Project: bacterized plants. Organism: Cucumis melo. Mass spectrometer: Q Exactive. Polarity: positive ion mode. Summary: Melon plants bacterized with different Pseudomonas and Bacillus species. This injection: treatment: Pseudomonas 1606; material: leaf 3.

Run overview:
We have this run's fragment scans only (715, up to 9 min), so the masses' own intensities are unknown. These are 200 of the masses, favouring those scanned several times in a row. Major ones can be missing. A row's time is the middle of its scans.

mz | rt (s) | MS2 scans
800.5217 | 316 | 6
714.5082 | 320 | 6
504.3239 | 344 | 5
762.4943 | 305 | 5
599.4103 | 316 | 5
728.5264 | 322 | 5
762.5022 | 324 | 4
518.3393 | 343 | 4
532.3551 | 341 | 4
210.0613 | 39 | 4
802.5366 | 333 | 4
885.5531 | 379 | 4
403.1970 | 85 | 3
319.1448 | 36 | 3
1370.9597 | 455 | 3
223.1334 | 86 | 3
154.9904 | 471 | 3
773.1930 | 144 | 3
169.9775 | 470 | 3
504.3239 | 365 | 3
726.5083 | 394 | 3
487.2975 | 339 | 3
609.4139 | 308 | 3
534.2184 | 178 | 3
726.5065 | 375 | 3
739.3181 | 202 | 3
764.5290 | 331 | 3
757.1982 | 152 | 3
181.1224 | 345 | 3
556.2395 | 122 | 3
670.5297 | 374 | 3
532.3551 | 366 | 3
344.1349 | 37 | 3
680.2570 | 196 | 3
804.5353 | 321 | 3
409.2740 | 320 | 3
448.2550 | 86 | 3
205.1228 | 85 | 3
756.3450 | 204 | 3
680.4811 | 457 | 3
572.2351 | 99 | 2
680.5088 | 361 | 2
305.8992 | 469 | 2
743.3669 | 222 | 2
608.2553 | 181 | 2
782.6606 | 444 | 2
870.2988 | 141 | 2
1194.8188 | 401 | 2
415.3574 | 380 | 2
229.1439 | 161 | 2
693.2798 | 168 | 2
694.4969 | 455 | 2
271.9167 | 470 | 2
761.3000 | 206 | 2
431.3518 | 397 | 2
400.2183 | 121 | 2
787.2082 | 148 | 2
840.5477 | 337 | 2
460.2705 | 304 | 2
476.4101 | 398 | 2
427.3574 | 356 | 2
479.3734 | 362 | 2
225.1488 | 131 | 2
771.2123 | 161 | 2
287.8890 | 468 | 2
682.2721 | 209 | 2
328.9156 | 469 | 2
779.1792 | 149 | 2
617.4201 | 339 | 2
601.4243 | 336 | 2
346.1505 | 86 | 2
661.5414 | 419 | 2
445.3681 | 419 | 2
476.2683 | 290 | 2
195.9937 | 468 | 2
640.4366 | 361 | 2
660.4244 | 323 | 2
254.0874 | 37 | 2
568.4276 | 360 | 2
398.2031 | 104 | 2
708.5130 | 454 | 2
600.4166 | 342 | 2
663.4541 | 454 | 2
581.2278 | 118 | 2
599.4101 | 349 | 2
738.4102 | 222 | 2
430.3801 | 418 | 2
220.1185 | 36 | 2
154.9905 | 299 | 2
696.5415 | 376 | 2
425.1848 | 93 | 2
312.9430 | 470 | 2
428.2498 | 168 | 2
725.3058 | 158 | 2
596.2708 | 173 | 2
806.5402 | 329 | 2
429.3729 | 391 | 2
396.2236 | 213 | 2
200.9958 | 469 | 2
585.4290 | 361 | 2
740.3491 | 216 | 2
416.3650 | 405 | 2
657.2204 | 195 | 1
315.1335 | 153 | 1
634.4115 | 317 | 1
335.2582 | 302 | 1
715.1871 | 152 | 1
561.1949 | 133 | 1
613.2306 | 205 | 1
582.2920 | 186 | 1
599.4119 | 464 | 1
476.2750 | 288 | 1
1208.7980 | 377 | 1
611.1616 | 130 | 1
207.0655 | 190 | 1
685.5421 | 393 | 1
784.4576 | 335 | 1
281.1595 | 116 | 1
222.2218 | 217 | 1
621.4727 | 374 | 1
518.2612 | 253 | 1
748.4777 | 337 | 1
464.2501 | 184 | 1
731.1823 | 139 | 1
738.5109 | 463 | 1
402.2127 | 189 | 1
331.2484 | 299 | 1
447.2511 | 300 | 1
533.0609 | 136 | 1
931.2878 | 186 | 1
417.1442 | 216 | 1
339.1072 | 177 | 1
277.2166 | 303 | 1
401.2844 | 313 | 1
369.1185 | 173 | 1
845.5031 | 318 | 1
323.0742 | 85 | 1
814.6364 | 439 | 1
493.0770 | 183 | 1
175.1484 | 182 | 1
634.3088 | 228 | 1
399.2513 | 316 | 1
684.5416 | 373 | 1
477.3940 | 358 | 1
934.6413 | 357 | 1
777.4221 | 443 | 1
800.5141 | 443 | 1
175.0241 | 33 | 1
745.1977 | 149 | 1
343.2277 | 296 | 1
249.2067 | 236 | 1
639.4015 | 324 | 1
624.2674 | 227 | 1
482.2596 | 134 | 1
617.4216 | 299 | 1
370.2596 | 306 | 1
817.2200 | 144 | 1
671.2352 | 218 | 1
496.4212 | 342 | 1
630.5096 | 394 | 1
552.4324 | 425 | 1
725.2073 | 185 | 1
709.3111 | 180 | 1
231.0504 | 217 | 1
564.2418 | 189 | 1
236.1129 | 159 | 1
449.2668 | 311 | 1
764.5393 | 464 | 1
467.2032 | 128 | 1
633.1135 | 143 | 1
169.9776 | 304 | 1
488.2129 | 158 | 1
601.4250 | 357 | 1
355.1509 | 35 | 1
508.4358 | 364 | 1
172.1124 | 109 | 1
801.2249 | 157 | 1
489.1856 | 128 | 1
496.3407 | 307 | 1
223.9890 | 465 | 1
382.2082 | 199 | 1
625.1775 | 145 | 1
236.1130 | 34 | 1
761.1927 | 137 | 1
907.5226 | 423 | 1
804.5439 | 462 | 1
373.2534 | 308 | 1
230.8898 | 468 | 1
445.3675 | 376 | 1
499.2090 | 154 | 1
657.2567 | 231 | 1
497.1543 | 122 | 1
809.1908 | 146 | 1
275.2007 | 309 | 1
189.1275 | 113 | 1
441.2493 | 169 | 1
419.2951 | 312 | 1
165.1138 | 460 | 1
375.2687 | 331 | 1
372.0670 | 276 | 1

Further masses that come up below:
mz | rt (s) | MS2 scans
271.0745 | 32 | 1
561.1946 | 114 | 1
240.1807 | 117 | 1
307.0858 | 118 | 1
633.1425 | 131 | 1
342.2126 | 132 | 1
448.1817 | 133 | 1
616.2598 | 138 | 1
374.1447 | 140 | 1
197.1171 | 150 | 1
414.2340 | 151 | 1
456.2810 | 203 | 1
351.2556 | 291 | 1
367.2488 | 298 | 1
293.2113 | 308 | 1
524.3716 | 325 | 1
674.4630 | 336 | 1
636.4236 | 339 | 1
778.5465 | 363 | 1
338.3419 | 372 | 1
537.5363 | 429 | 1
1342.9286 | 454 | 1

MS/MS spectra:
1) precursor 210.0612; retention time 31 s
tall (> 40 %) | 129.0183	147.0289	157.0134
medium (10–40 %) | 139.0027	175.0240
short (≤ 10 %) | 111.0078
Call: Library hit: Citric acid; C6H8O7; [M+NH4]+; O=C(O)CC(O)(CC(=O)O)C(=O)O. A positional isomer or stereoisomer could give the same spectrum. Class: Organic acids and derivatives > Carboxylic acids and derivatives.
Peak assignments: 111.0078 = C5H3O3+ | 129.0183 = C5H5O4+ | 147.0289 = C5H7O5+ (CH5NO2 lost) | 157.0134 = C6H5O5+ (2 H2O + NH3 lost) | 175.0240 = C6H7O6+ (H2O + NH3 lost)

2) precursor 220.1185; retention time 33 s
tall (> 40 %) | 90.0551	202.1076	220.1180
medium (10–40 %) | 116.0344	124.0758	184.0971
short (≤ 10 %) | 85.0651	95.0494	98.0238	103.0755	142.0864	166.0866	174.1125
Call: [M+H]+ of pantothenic acid (C9H17NO5); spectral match. CC(C)(CO)C(O)C(=O)NCCC(=O)O. Compound class: Organooxygen compounds.
Peak assignments: 85.0651 = C5H9O+ | 90.0551 = C3H8NO2+ | 95.0494 = C6H7O+ | 98.0238 = C4H4NO2+ | 103.0755 = C5H11O2+ | 116.0344 = C4H6NO3+ | 124.0758 = C7H10NO+ | 142.0864 = C7H12NO2+ (C2H6O3 lost) | 166.0866 = C9H12NO2+ (3 H2O lost) | 174.1125 = C8H16NO3+ (CH2O2 lost) | 184.0971 = C9H14NO3+ (2 H2O lost) | 202.1076 = C9H16NO4+ (H2O lost) | 220.1180 = C9H18NO5+ precursor

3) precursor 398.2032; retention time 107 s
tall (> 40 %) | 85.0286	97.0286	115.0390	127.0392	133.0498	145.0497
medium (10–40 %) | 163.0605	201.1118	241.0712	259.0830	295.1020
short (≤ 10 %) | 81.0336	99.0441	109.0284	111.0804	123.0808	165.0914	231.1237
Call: Tentatively C=C(C)CCOC1OC(COC2OCC(O)C(O)C2O)C(O)C(O)C1O or a related isomer (C16H28O10, [M+NH4]+). Confidence 0.52. Class: Fatty Acyls.
Peak assignments: 81.0336 = C5H5O+ | 85.0286 = C4H5O2+ | 97.0286 = C5H5O2+ | 99.0441 = C5H7O2+ | 109.0284 = C6H5O2+ | 111.0804 = C7H11O+ | 115.0390 = C5H7O3+ | 123.0808 = C8H11O+ | 127.0392 = C6H7O3+ | 133.0498 = C5H9O4+ | 145.0497 = C6H9O4+ | 163.0605 = C6H11O5+ | 165.0914 = C10H13O2+ | 201.1118 = C10H17O4+ | 231.1237 = C11H19O5+ | 295.1020 = C11H19O9+
Candidates for C16H28O10 [M+NH4]+, with the chance of each: C=C(C)CCOC1OC(COC2OCC(O)C(O)C2O)C(O)C(O)C1O: 8% | C=C(C)CCOC1OC(COC2OC(CO)C(O)C2O)C(O)C(O)C1O: 5% | CCC=CCOC1OC(COC2OCC(O)C(O)C2O)C(O)C(O)C1O: 5% | not listed: 82%

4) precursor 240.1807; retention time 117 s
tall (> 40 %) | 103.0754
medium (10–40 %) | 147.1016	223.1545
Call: Tetraglyme, COCCOCCOCCOCCOC; C10H22O5, [M+NH4]+. No standard was run. Confidence 0.97. Class: Organooxygen compounds.
Peak assignments: 103.0754 = C5H11O2+ | 147.1016 = C7H15O3+ | 223.1545 = C10H23O5+ (NH3 lost)
Candidates for C10H22O5 [M+NH4]+, with the chance of each: Tetraglyme, COCCOCCOCCOCCOC: 97% | not listed: 3%

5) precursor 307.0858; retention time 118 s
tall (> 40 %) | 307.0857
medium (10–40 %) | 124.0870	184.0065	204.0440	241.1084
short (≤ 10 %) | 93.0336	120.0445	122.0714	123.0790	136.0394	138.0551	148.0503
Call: Likely Cc1cc(C)nc(NS(=O)(=O)c2ccc(NC=O)cc2)n1 (C13H14N4O3S, [M+H]+). Confidence 0.73. Class: Benzene and substituted derivatives.
Peak assignments: 93.0336 = C6H5O+ | 120.0445 = C7H6NO+ | 122.0714 = C6H8N3+ | 123.0790 = C6H9N3+• | 124.0870 = C6H10N3+ | 136.0394 = C7H6NO2+ | 138.0551 = C7H8NO2+ | 148.0503 = C7H6N3O+ | 184.0065 = C7H6NO3S+ | 204.0440 = C6H10N3O3S+ | 241.1084 = C13H13N4O+ (H2O2S lost) | 307.0857 = C13H15N4O3S+ precursor
Candidates for C13H14N4O3S [M+H]+, with the chance of each: Cc1cc(C)nc(NS(=O)(=O)c2ccc(NC=O)cc2)n1: 73% | not listed: 27%

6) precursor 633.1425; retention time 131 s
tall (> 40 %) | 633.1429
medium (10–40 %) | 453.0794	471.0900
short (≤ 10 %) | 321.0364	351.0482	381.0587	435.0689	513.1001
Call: Tentatively Lutonarin, O=c1cc(-c2ccc(O)c(O)c2)oc2cc(OC3OC(CO)C(O)C(O)C3O)c(C3OC(CO)C(O)C(O)C3O)c(O)c12 or a related isomer (C27H30O16, [M+Na]+). Confidence 0.53. Class: Flavonoids.
Peak assignments: 321.0364 = C16H10NaO6+ | 351.0482 = C17H12NaO7+ | 381.0587 = C18H14NaO8+ | 435.0689 = C21H16NaO9+ | 453.0794 = C21H18NaO10+ | 471.0900 = C21H20NaO11+ | 513.1001 = C23H22NaO12+ | 633.1429 = C27H30NaO16+ precursor
Candidates for C27H30O16 [M+Na]+, with the chance of each: Lutonarin, O=c1cc(-c2ccc(O)c(O)c2)oc2cc(OC3OC(CO)C(O)C(O)C3O)c(C3OC(CO)C(O)C(O)C3O)c(O)c12: 20% | Meloside L, O=c1cc(-c2ccc(O)c(O)c2)oc2cc(O)c(C3OC(CO)C(O)C(O)C3OC3OC(CO)C(O)C(O)C3O)c(O)c12: 6% | 2''-O-Galactopyranosylorientin, O=c1cc(-c2ccc(O)c(O)c2)oc2c(C3OC(CO)C(O)C(O)C3OC3OC(CO)C(O)C(O)C3O)c(O)cc(O)c12: 4% | not listed: 70%

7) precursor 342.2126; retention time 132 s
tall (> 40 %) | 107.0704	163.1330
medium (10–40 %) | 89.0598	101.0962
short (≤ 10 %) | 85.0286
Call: Likely CCCCOCCOCCOC1OC(CO)C(O)C(O)C1O or a close isomer (C14H28O8, [M+NH4]+). Confidence 0.74. Class: Organooxygen compounds.
Peak assignments: 85.0286 = C4H5O2+ | 89.0598 = C4H9O2+ | 101.0962 = C6H13O+ | 107.0704 = C4H11O3+ | 163.1330 = C8H19O3+

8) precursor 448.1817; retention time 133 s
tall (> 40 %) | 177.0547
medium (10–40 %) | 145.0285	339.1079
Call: Tentatively Regaloside F, COc1cc(C=CC(=O)OCC(O)COC2OC(CO)C(O)C(O)C2O)ccc1O or a related isomer (C19H26O11, [M+NH4]+). Confidence 0.52. Class: Glycerolipids.
Peak assignments: 145.0285 = C9H5O2+ | 177.0547 = C10H9O3+ | 339.1079 = C16H19O8+
Candidates for C19H26O11 [M+NH4]+, with the chance of each: Regaloside F, COc1cc(C=CC(=O)OCC(O)COC2OC(CO)C(O)C(O)C2O)ccc1O: 7% | COc1cc(C=CC(=O)OCC2OC(OCC(O)CO)C(O)C(O)C2O)ccc1O (in silico): 3% | not listed: 90%

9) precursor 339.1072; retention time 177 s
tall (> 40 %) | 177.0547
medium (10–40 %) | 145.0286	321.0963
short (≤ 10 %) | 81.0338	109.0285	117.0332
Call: Tentatively HY-N2723, COc1cc(C=CC(=O)OCC2OC(O)C(O)C(O)C2O)ccc1O or a related isomer (C16H20O9, [M+H-H2O]+). Confidence 0.51. Class: Cinnamic acids and derivatives.
Peak assignments: 81.0338 = C5H5O+ | 109.0285 = C6H5O2+ | 117.0332 = C8H5O+ | 145.0286 = C9H5O2+ | 177.0547 = C10H9O3+ | 321.0963 = C16H17O7+ (H2O lost)
Candidates for C16H20O9 [M+H-H2O]+, with the chance of each: HY-N2723, COc1cc(C=CC(=O)OCC2OC(O)C(O)C(O)C2O)ccc1O: 19% | Feruloyl Hexoside, COc1cc(C=CC(=O)OC2OC(CO)C(O)C(O)C2O)ccc1O: 14% | not listed: 67%

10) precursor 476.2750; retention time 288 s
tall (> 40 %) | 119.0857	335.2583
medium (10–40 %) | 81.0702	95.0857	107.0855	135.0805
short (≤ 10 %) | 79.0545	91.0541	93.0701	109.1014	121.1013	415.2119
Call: lysophosphatidylethanolamine; LPE 18:3; C23H42NO7P; [M+H]+. The chain is known only by its carbons and double bonds.
Peak assignments: 79.0545 = C6H7+ | 81.0702 = C6H9+ | 91.0541 = C7H7+ | 93.0701 = C7H9+ | 95.0857 = C7H11+ | 107.0855 = C8H11+ | 109.1014 = C8H13+ | 119.0857 = C9H11+ | 121.1013 = C9H13+ | 135.0805 = C9H11O+ | 335.2583 = C21H35O3+

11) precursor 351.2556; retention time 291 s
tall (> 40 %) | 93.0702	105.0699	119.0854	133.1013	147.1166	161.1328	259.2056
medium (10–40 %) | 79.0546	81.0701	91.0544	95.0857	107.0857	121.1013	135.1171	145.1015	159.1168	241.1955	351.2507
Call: A weak lead: MG 18:4, C21H34O4, [M+H]+. Confidence 0.70.
Peak assignments: 79.0546 = C6H7+ | 81.0701 = C6H9+ | 91.0544 = C7H7+ | 93.0702 = C7H9+ | 95.0857 = C7H11+ | 105.0699 = C8H9+ | 107.0857 = C8H11+ | 119.0854 = C9H11+ | 121.1013 = C9H13+ | 133.1013 = C10H13+ | 135.1171 = C10H15+ | 145.1015 = C11H13+ | 147.1166 = C11H15+ | 159.1168 = C12H15+ | 161.1328 = C12H17+ | 241.1955 = C18H25+ | 259.2056 = C18H27O+ (C3H8O3 lost) | 351.2507 = C21H35O4+ precursor

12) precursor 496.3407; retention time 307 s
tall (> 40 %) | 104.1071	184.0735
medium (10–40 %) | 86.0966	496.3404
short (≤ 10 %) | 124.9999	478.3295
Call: lysophosphatidylcholine; LPC 16:0; C24H50NO7P; [M+H]+.
Peak assignments: 86.0966 = C5H12N+ | 104.1071 = C5H14NO+ | 124.9999 = C2H6O4P+ | 184.0735 = C5H15NO4P+ | 478.3295 = C24H49NO6P+ (H2O lost) | 496.3404 = C24H51NO7P+ precursor

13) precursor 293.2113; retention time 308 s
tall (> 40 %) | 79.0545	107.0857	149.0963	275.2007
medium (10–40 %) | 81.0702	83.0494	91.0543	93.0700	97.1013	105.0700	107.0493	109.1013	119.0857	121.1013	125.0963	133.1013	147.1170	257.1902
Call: A weak lead: FA 18:4;O, C18H28O3, [M+H]+. Confidence 0.54.
Peak assignments: 79.0545 = C6H7+ | 81.0702 = C6H9+ | 83.0494 = C5H7O+ | 91.0543 = C7H7+ | 93.0700 = C7H9+ | 97.1013 = C7H13+ | 105.0700 = C8H9+ | 107.0493 = C7H7O+ | 107.0857 = C8H11+ | 109.1013 = C8H13+ | 119.0857 = C9H11+ | 121.1013 = C9H13+ | 125.0963 = C8H13O+ | 133.1013 = C10H13+ | 147.1170 = C11H15+ | 149.0963 = C10H13O+ | 257.1902 = C18H25O+ (2 H2O lost) | 275.2007 = C18H27O2+ (H2O lost)

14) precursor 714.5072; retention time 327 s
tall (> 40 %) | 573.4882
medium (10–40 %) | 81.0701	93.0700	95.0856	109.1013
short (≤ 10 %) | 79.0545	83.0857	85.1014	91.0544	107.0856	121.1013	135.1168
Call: [M+H]+ of PE 34:3, C39H72NO8P (rule-based lipid annotation). Sum composition; the individual chains are not resolved.
Peak assignments: 79.0545 = C6H7+ | 81.0701 = C6H9+ | 83.0857 = C6H11+ | 85.1014 = C6H13+ | 91.0544 = C7H7+ | 93.0700 = C7H9+ | 95.0856 = C7H11+ | 107.0856 = C8H11+ | 109.1013 = C8H13+ | 121.1013 = C9H13+ | 135.1168 = C10H15+ | 573.4882 = C37H65O4+

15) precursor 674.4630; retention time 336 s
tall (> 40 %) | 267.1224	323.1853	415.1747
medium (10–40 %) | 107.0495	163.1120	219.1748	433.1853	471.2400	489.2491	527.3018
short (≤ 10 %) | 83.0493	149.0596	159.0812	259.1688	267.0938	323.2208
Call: Likely CC(C)(C)c1cc(CCC(=O)OCC(CO)(CO)COC(=O)CCc2cc(C(C)(C)C)c(O)c(C(C)(C)C)c2)cc(C(C)(C)C)c1O (C39H60O8, [M+NH4]+). Confidence 0.76. Class: Benzene and substituted derivatives.
Peak assignments: 83.0493 = C5H7O+ | 107.0495 = C7H7O+ hydroxybenzyl | 149.0596 = C9H9O2+ | 159.0812 = C11H11O+ | 163.1120 = C11H15O+ | 219.1748 = C15H23O+ | 259.1688 = C17H23O2+ | 267.1224 = C14H19O5+ | 323.1853 = C18H27O5+ | 323.2208 = C19H31O4+ | 433.1853 = C23H29O8+ | 489.2491 = C27H37O8+
Candidates for C39H60O8 [M+NH4]+, with the chance of each: CC(C)(C)c1cc(CCC(=O)OCC(CO)(CO)COC(=O)CCc2cc(C(C)(C)C)c(O)c(C(C)(C)C)c2)cc(C(C)(C)C)c1O: 76% | not listed: 24%

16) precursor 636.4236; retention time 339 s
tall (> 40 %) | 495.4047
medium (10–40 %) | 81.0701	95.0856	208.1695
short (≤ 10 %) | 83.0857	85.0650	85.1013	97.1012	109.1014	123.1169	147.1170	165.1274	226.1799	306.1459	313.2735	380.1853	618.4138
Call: A weak lead: PE 27:1;O, C32H62NO9P, [M+H]+. Confidence 0.71.
Peak assignments: 81.0701 = C6H9+ | 83.0857 = C6H11+ | 85.0650 = C5H9O+ | 85.1013 = C6H13+ | 95.0856 = C7H11+ | 97.1012 = C7H13+ | 109.1014 = C8H13+ | 123.1169 = C9H15+ | 147.1170 = C11H15+ | 165.1274 = C11H17O+ | 208.1695 = C13H22NO+ | 226.1799 = C13H24NO2+ | 306.1459 = C13H25NO5P+ | 313.2735 = C19H37O3+ | 380.1853 = C16H31NO7P+ | 495.4047 = C30H55O5+ | 618.4138 = C32H61NO8P+ (H2O lost)

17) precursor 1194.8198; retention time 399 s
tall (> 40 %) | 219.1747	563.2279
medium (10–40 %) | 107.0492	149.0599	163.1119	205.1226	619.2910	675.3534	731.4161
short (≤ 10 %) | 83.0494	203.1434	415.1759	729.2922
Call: Likely Antioxidant 1010, CC(C)(C)c1cc(CCC(=O)OCC(COC(=O)CCc2cc(C(C)(C)C)c(O)c(C(C)(C)C)c2)(COC(=O)CCc2cc(C(C)(C)C)c(O)c(C(C)(C)C)c2)COC(=O)CCc2cc(C(C)(C)C)c(O)c(C(C)(C)C)c2)cc(C(C)(C)C)c1O (C73H108O12, [M+NH4]+). Confidence 0.85.
Peak assignments: 83.0494 = C5H7O+ | 107.0492 = C7H7O+ hydroxybenzyl | 149.0599 = C9H9O2+ | 163.1119 = C11H15O+ | 203.1434 = C14H19O+ | 205.1226 = C13H17O2+ | 219.1747 = C15H23O+ | 415.1759 = C23H27O7+ | 675.3534 = C40H51O9+ | 729.2922 = C41H45O12+ | 731.4161 = C44H59O9+
Candidates for C73H108O12 [M+NH4]+, with the chance of each: Antioxidant 1010, CC(C)(C)c1cc(CCC(=O)OCC(COC(=O)CCc2cc(C(C)(C)C)c(O)c(C(C)(C)C)c2)(COC(=O)CCc2cc(C(C)(C)C)c(O)c(C(C)(C)C)c2)COC(=O)CCc2cc(C(C)(C)C)c(O)c(C(C)(C)C)c2)cc(C(C)(C)C)c1O: 85% | not listed: 15%

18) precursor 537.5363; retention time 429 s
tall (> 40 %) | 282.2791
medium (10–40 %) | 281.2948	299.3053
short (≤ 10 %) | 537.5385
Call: Likely N-[2-(hexadecanoylamino)ethyl]hexadecanamide, CCCCCCCCCCCCCCCC(=O)NCCNC(=O)CCCCCCCCCCCCCCC or a close isomer (C34H68N2O2, [M+H]+). Confidence 0.73. Class: Fatty Acyls.
Peak assignments: 281.2948 = C18H37N2+ | 282.2791 = C18H36NO+ | 299.3053 = C18H39N2O+ | 537.5385 = C34H69N2O2+ precursor

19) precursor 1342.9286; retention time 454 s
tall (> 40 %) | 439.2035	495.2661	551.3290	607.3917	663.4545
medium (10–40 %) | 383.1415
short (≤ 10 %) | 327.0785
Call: [2M+NH4]+ of C42H63O4P; best candidate, uncertain: Tris(2,4-di-tert-butylphenyl)phosphate, CC(C)(C)c1ccc(OP(=O)(Oc2ccc(C(C)(C)C)cc2C(C)(C)C)Oc2ccc(C(C)(C)C)cc2C(C)(C)C)c(C(C)(C)C)c1. This ion alone may not settle the call. Confidence 0.63.
Peak assignments: 327.0785 = C18H16O4P+

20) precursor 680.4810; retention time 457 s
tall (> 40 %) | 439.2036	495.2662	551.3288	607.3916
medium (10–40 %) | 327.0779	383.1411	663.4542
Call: Elutes with scan 19, and the two masses fit one molecule, C42H63O4P, as [2M+NH4]+ there and [M+NH4]+ here. Likely Tris(2,4-di-tert-butylphenyl)phosphate, CC(C)(C)c1ccc(OP(=O)(Oc2ccc(C(C)(C)C)cc2C(C)(C)C)Oc2ccc(C(C)(C)C)cc2C(C)(C)C)c(C(C)(C)C)c1 (C42H63O4P, [M+NH4]+). Confidence 0.84. Class: Organic phosphoric acids and derivatives.
Peak assignments: 327.0779 = C18H16O4P+ | 383.1411 = C22H24O4P+ | 439.2036 = C26H32O4P+ | 495.2662 = C30H40O4P+ | 551.3288 = C34H48O4P+ | 607.3916 = C38H56O4P+ (C4H11N lost) | 663.4542 = C42H64O4P+ (NH3 lost)
Candidates for C42H63O4P [M+NH4]+, with the chance of each: Tris(2,4-di-tert-butylphenyl)phosphate, CC(C)(C)c1ccc(OP(=O)(Oc2ccc(C(C)(C)C)cc2C(C)(C)C)Oc2ccc(C(C)(C)C)cc2C(C)(C)C)c(C(C)(C)C)c1: 84% | not listed: 16%

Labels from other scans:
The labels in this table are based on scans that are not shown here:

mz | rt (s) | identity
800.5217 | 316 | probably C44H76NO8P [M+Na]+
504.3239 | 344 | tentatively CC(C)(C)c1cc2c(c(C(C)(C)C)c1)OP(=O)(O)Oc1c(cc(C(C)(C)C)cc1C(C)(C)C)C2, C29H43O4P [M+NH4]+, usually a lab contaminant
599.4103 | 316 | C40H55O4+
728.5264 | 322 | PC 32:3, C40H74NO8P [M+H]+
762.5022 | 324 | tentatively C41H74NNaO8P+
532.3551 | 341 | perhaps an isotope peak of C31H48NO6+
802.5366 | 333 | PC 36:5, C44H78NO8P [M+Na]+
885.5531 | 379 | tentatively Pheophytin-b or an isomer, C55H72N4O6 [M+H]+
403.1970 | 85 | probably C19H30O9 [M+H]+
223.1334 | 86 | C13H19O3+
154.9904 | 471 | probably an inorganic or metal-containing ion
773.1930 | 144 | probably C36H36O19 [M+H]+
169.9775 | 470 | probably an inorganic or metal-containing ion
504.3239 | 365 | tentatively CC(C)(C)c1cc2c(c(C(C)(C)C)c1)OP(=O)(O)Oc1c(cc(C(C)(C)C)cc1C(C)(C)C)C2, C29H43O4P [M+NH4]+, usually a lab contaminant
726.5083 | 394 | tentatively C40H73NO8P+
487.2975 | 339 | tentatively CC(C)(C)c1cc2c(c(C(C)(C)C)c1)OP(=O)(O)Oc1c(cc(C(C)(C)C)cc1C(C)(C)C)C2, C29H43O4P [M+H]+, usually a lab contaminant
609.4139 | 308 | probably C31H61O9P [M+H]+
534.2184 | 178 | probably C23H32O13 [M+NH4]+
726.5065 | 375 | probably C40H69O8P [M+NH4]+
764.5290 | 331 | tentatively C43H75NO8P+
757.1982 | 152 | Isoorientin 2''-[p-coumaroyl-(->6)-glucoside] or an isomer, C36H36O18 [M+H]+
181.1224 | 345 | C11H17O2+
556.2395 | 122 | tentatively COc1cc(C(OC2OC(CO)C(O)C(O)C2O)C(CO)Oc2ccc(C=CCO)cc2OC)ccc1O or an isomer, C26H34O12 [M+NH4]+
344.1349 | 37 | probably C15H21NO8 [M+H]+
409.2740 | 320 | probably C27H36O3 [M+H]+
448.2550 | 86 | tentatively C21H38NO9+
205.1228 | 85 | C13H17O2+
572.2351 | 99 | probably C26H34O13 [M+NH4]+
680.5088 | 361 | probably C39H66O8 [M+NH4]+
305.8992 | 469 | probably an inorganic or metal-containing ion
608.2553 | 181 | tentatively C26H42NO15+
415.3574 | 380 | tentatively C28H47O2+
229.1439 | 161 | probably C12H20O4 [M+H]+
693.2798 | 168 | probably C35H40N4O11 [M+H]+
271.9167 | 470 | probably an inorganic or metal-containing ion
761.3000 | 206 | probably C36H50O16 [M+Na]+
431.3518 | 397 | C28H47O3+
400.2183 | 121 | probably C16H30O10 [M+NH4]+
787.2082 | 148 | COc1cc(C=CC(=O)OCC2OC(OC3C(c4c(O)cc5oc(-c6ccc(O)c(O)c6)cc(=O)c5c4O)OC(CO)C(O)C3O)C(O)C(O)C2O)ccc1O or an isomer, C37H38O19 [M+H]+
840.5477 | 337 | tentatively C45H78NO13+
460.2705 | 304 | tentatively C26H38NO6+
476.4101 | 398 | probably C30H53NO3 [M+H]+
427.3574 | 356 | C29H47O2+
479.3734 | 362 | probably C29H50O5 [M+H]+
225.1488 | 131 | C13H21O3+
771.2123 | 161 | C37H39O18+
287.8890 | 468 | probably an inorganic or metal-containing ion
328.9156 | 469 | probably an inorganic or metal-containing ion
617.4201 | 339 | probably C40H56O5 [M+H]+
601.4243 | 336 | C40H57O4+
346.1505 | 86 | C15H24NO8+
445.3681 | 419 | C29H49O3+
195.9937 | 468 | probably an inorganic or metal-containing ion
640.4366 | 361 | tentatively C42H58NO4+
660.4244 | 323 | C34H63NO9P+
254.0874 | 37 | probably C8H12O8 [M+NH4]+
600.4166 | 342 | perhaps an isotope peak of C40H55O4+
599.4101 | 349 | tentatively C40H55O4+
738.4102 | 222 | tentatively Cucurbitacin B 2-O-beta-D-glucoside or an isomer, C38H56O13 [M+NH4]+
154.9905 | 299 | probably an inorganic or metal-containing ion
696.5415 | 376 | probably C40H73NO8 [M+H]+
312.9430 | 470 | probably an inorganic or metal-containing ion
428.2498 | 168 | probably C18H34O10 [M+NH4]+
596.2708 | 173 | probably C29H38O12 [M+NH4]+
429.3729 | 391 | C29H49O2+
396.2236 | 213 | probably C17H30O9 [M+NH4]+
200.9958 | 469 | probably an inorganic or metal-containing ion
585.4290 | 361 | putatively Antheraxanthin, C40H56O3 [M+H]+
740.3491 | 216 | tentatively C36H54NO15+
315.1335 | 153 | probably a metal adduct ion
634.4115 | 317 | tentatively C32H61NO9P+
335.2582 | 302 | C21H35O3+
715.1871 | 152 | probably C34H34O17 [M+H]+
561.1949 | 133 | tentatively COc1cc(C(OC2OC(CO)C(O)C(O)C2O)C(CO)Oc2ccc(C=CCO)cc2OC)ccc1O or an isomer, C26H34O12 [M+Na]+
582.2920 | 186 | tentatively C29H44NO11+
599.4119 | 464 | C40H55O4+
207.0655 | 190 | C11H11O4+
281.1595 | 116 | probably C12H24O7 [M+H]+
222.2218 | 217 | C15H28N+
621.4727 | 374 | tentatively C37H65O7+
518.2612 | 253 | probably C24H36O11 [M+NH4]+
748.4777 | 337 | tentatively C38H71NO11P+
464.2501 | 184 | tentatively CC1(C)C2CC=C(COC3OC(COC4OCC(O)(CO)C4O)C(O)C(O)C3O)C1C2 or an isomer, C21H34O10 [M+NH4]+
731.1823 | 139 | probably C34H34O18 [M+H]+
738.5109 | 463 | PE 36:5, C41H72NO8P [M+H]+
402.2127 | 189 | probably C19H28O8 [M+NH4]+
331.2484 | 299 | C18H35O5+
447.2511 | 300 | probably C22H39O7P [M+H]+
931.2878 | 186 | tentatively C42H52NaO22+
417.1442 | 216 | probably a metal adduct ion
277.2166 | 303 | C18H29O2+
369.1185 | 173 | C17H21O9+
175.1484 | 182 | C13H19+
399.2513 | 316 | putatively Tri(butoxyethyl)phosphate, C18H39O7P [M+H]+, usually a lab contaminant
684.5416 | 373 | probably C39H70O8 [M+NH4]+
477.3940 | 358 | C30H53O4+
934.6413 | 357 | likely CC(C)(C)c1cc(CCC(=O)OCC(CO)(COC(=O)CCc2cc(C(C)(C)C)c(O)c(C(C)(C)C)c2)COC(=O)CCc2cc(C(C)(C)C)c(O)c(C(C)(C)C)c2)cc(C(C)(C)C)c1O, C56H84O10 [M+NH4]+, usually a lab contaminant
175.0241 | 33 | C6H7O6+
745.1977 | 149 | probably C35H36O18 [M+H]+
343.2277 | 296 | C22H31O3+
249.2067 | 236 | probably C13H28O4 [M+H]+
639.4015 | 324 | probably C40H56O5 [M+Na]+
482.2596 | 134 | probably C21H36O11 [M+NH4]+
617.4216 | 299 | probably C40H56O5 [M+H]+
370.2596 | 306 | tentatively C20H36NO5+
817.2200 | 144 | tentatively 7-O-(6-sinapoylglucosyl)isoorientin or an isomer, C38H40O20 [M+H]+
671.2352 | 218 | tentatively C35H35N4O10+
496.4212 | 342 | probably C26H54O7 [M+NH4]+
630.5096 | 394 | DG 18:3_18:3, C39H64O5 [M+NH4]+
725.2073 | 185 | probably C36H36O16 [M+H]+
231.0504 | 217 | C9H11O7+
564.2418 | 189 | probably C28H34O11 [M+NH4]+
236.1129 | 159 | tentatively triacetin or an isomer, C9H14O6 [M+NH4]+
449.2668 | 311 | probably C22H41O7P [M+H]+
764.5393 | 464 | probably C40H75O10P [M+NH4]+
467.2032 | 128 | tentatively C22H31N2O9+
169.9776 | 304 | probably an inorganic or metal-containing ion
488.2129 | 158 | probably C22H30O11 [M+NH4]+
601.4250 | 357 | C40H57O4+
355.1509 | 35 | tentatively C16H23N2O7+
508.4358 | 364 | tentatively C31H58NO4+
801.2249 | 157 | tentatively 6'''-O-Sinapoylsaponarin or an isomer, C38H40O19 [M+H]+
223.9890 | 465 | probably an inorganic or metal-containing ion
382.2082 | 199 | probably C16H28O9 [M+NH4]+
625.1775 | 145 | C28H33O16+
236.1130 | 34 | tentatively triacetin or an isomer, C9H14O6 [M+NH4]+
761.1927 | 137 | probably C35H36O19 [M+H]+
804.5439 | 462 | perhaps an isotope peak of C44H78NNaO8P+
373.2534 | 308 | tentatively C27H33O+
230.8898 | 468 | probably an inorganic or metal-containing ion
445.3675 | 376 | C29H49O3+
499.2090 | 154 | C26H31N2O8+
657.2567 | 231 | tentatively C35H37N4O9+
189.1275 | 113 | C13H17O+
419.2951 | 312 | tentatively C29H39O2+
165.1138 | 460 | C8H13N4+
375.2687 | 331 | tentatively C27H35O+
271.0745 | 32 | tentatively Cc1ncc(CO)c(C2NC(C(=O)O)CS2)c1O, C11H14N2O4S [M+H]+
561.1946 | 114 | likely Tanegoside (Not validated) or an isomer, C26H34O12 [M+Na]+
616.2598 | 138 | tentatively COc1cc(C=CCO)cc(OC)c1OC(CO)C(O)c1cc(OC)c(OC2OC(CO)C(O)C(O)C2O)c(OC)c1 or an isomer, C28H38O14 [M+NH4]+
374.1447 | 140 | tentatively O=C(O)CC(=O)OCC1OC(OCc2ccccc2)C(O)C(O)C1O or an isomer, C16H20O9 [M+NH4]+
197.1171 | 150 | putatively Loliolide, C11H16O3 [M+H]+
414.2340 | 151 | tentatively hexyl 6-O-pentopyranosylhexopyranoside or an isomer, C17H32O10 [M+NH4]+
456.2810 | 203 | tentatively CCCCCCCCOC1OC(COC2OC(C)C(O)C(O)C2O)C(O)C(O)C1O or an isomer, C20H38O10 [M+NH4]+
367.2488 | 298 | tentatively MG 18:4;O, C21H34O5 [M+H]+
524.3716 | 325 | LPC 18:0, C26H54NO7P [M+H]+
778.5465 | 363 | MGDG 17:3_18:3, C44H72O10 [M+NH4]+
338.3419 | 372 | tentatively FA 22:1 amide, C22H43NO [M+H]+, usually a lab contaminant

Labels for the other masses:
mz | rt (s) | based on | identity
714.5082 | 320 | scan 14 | PE 34:3, C39H72NO8P [M+H]+
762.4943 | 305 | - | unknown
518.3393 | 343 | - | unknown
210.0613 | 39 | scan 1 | putatively Citric acid, C6H8O7 [M+NH4]+
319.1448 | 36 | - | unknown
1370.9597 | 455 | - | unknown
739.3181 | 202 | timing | probably [M+H]+ of the molecule that gives 761.3000 (C36H50O16)
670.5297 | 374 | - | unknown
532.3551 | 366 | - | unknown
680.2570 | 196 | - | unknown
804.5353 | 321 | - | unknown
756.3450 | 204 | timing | probably [M+NH4]+ of the molecule that gives 761.3000 (C36H50O16)
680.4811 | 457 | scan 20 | likely Tris(2,4-di-tert-butylphenyl)phosphate, C42H63O4P [M+NH4]+, usually a lab contaminant
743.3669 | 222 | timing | probably [M+Na]+ of the molecule that gives 738.4102 (tentatively Cucurbitacin B 2-O-beta-D-glucoside or an isomer)
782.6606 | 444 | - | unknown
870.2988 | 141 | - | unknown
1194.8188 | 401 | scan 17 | likely Antioxidant 1010, C73H108O12 [M+NH4]+, usually a lab contaminant
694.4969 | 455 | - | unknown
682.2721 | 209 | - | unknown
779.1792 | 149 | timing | probably [M+Na]+ of the molecule that gives 757.1982 (C36H36O18)
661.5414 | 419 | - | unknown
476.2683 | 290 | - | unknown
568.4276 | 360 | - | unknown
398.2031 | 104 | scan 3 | tentatively C=C(C)CCOC1OC(COC2OCC(O)C(O)C2O)C(O)C(O)C1O or an isomer, C16H28O10 [M+NH4]+
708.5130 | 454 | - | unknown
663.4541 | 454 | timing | probably [M+H]+ of the molecule that gives 680.4811 (likely Tris(2,4-di-tert-butylphenyl)phosphate), usually a lab contaminant
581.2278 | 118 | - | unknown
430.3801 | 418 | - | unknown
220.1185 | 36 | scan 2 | putatively pantothenic acid, C9H17NO5 [M+H]+
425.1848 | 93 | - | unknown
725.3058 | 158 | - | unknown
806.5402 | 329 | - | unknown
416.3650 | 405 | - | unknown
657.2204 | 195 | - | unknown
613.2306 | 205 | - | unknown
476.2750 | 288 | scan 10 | LPE 18:3, C23H42NO7P [M+H]+
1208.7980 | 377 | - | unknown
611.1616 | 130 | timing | probably [M+H]+ of the molecule that gives 633.1425 (tentatively Lutonarin or an isomer)
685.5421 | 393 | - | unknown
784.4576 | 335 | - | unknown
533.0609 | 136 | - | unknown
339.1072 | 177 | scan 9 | tentatively HY-N2723 or an isomer, C16H20O9 [M+H-H2O]+
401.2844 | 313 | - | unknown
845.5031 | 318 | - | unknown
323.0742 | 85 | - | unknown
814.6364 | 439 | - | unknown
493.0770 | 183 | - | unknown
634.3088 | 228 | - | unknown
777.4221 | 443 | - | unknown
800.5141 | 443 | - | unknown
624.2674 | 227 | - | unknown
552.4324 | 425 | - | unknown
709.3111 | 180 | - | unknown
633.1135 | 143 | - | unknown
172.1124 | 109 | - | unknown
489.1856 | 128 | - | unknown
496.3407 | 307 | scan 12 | LPC 16:0, C24H50NO7P [M+H]+
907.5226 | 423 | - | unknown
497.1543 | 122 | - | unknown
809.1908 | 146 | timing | probably [M+Na]+ of the molecule that gives 787.2082 (C37H38O19)
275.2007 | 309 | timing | probably [M+H-H2O]+ of the molecule that gives 293.2113 (tentatively FA 18:4;O)
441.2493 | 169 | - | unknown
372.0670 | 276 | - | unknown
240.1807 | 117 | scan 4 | Tetraglyme, C10H22O5 [M+NH4]+, usually a lab contaminant
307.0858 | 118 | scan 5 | likely Cc1cc(C)nc(NS(=O)(=O)c2ccc(NC=O)cc2)n1, C13H14N4O3S [M+H]+
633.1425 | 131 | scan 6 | tentatively Lutonarin or an isomer, C27H30O16 [M+Na]+
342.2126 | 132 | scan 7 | likely CCCCOCCOCCOC1OC(CO)C(O)C(O)C1O or an isomer, C14H28O8 [M+NH4]+, usually a lab contaminant
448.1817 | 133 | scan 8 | tentatively Regaloside F or an isomer, C19H26O11 [M+NH4]+
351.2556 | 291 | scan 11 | tentatively MG 18:4, C21H34O4 [M+H]+
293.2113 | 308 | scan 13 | tentatively FA 18:4;O, C18H28O3 [M+H]+
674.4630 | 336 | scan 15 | likely CC(C)(C)c1cc(CCC(=O)OCC(CO)(CO)COC(=O)CCc2cc(C(C)(C)C)c(O)c(C(C)(C)C)c2)cc(C(C)(C)C)c1O, C39H60O8 [M+NH4]+, usually a lab contaminant
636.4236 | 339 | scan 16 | tentatively PE 27:1;O, C32H62NO9P [M+H]+
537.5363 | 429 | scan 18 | likely N-[2-(hexadecanoylamino)ethyl]hexadecanamide or an isomer, C34H68N2O2 [M+H]+, usually a lab contaminant
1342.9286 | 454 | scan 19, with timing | probably [2M+NH4]+ of the molecule that gives 680.4811 (likely Tris(2,4-di-tert-butylphenyl)phosphate), usually a lab contaminant

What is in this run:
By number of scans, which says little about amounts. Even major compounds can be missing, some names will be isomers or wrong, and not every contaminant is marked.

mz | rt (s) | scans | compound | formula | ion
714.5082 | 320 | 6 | PE 34:3 | C39H72NO8P | [M+H]+
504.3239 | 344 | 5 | tentatively CC(C)(C)c1cc2c(c(C(C)(C)C)c1)OP(=O)(O)Oc1c(cc(C(C)(C)C)cc1C(C)(C)C)C2, usually a lab contaminant | C29H43O4P | [M+NH4]+
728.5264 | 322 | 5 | PC 32:3 | C40H74NO8P | [M+H]+
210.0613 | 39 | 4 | putatively Citric acid | C6H8O7 | [M+NH4]+
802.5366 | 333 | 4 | PC 36:5 | C44H78NO8P | [M+Na]+
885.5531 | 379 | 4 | tentatively Pheophytin-b or an isomer | C55H72N4O6 | [M+H]+
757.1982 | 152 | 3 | Isoorientin 2''-[p-coumaroyl-(->6)-glucoside] or an isomer | C36H36O18 | [M+H]+
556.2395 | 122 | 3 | tentatively COc1cc(C(OC2OC(CO)C(O)C(O)C2O)C(CO)Oc2ccc(C=CCO)cc2OC)ccc1O or an isomer | C26H34O12 | [M+NH4]+
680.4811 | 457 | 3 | likely Tris(2,4-di-tert-butylphenyl)phosphate, usually a lab contaminant | C42H63O4P | [M+NH4]+
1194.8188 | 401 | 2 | likely Antioxidant 1010, usually a lab contaminant | C73H108O12 | [M+NH4]+
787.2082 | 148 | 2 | COc1cc(C=CC(=O)OCC2OC(OC3C(c4c(O)cc5oc(-c6ccc(O)c(O)c6)cc(=O)c5c4O)OC(CO)C(O)C3O)C(O)C(O)C2O)ccc1O or an isomer | C37H38O19 | [M+H]+
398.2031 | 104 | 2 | tentatively C=C(C)CCOC1OC(COC2OCC(O)C(O)C2O)C(O)C(O)C1O or an isomer | C16H28O10 | [M+NH4]+
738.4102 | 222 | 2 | tentatively Cucurbitacin B 2-O-beta-D-glucoside or an isomer | C38H56O13 | [M+NH4]+
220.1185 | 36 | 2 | putatively pantothenic acid | C9H17NO5 | [M+H]+
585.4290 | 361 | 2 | putatively Antheraxanthin | C40H56O3 | [M+H]+
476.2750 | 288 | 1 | LPE 18:3 | C23H42NO7P | [M+H]+
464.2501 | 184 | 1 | tentatively CC1(C)C2CC=C(COC3OC(COC4OCC(O)(CO)C4O)C(O)C(O)C3O)C1C2 or an isomer | C21H34O10 | [M+NH4]+
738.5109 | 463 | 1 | PE 36:5 | C41H72NO8P | [M+H]+
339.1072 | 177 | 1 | tentatively HY-N2723 or an isomer | C16H20O9 | [M+H-H2O]+
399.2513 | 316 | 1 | putatively Tri(butoxyethyl)phosphate, usually a lab contaminant | C18H39O7P | [M+H]+
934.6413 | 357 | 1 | likely CC(C)(C)c1cc(CCC(=O)OCC(CO)(COC(=O)CCc2cc(C(C)(C)C)c(O)c(C(C)(C)C)c2)COC(=O)CCc2cc(C(C)(C)C)c(O)c(C(C)(C)C)c2)cc(C(C)(C)C)c1O, usually a lab contaminant | C56H84O10 | [M+NH4]+
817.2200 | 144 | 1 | tentatively 7-O-(6-sinapoylglucosyl)isoorientin or an isomer | C38H40O20 | [M+H]+
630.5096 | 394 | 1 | DG 18:3_18:3 | C39H64O5 | [M+NH4]+
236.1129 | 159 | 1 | tentatively triacetin or an isomer | C9H14O6 | [M+NH4]+
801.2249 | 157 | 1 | tentatively 6'''-O-Sinapoylsaponarin or an isomer | C38H40O19 | [M+H]+
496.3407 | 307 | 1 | LPC 16:0 | C24H50NO7P | [M+H]+
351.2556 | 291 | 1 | tentatively MG 18:4 | C21H34O4 | [M+H]+
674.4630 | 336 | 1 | likely CC(C)(C)c1cc(CCC(=O)OCC(CO)(CO)COC(=O)CCc2cc(C(C)(C)C)c(O)c(C(C)(C)C)c2)cc(C(C)(C)C)c1O, usually a lab contaminant | C39H60O8 | [M+NH4]+
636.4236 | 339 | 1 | tentatively PE 27:1;O | C32H62NO9P | [M+H]+
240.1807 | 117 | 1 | Tetraglyme, usually a lab contaminant | C10H22O5 | [M+NH4]+
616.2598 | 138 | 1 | tentatively COc1cc(C=CCO)cc(OC)c1OC(CO)C(O)c1cc(OC)c(OC2OC(CO)C(O)C(O)C2O)c(OC)c1 or an isomer | C28H38O14 | [M+NH4]+
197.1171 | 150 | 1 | putatively Loliolide | C11H16O3 | [M+H]+
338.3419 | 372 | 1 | tentatively FA 22:1 amide, usually a lab contaminant | C22H43NO | [M+H]+
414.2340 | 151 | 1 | tentatively hexyl 6-O-pentopyranosylhexopyranoside or an isomer | C17H32O10 | [M+NH4]+
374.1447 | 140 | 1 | tentatively O=C(O)CC(=O)OCC1OC(OCc2ccccc2)C(O)C(O)C1O or an isomer | C16H20O9 | [M+NH4]+
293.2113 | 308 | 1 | tentatively FA 18:4;O | C18H28O3 | [M+H]+
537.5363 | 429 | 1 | likely N-[2-(hexadecanoylamino)ethyl]hexadecanamide or an isomer, usually a lab contaminant | C34H68N2O2 | [M+H]+
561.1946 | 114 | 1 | likely Tanegoside (Not validated) or an isomer | C26H34O12 | [M+Na]+
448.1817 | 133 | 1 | tentatively Regaloside F or an isomer | C19H26O11 | [M+NH4]+
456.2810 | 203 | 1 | tentatively CCCCCCCCOC1OC(COC2OC(C)C(O)C(O)C2O)C(O)C(O)C1O or an isomer | C20H38O10 | [M+NH4]+
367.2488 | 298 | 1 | tentatively MG 18:4;O | C21H34O5 | [M+H]+
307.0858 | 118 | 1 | likely Cc1cc(C)nc(NS(=O)(=O)c2ccc(NC=O)cc2)n1 | C13H14N4O3S | [M+H]+
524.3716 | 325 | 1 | LPC 18:0 | C26H54NO7P | [M+H]+
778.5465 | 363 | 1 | MGDG 17:3_18:3 | C44H72O10 | [M+NH4]+
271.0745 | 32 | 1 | tentatively Cc1ncc(CO)c(C2NC(C(=O)O)CS2)c1O | C11H14N2O4S | [M+H]+
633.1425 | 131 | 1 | tentatively Lutonarin or an isomer | C27H30O16 | [M+Na]+
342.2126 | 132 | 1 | likely CCCCOCCOCCOC1OC(CO)C(O)C(O)C1O or an isomer, usually a lab contaminant | C14H28O8 | [M+NH4]+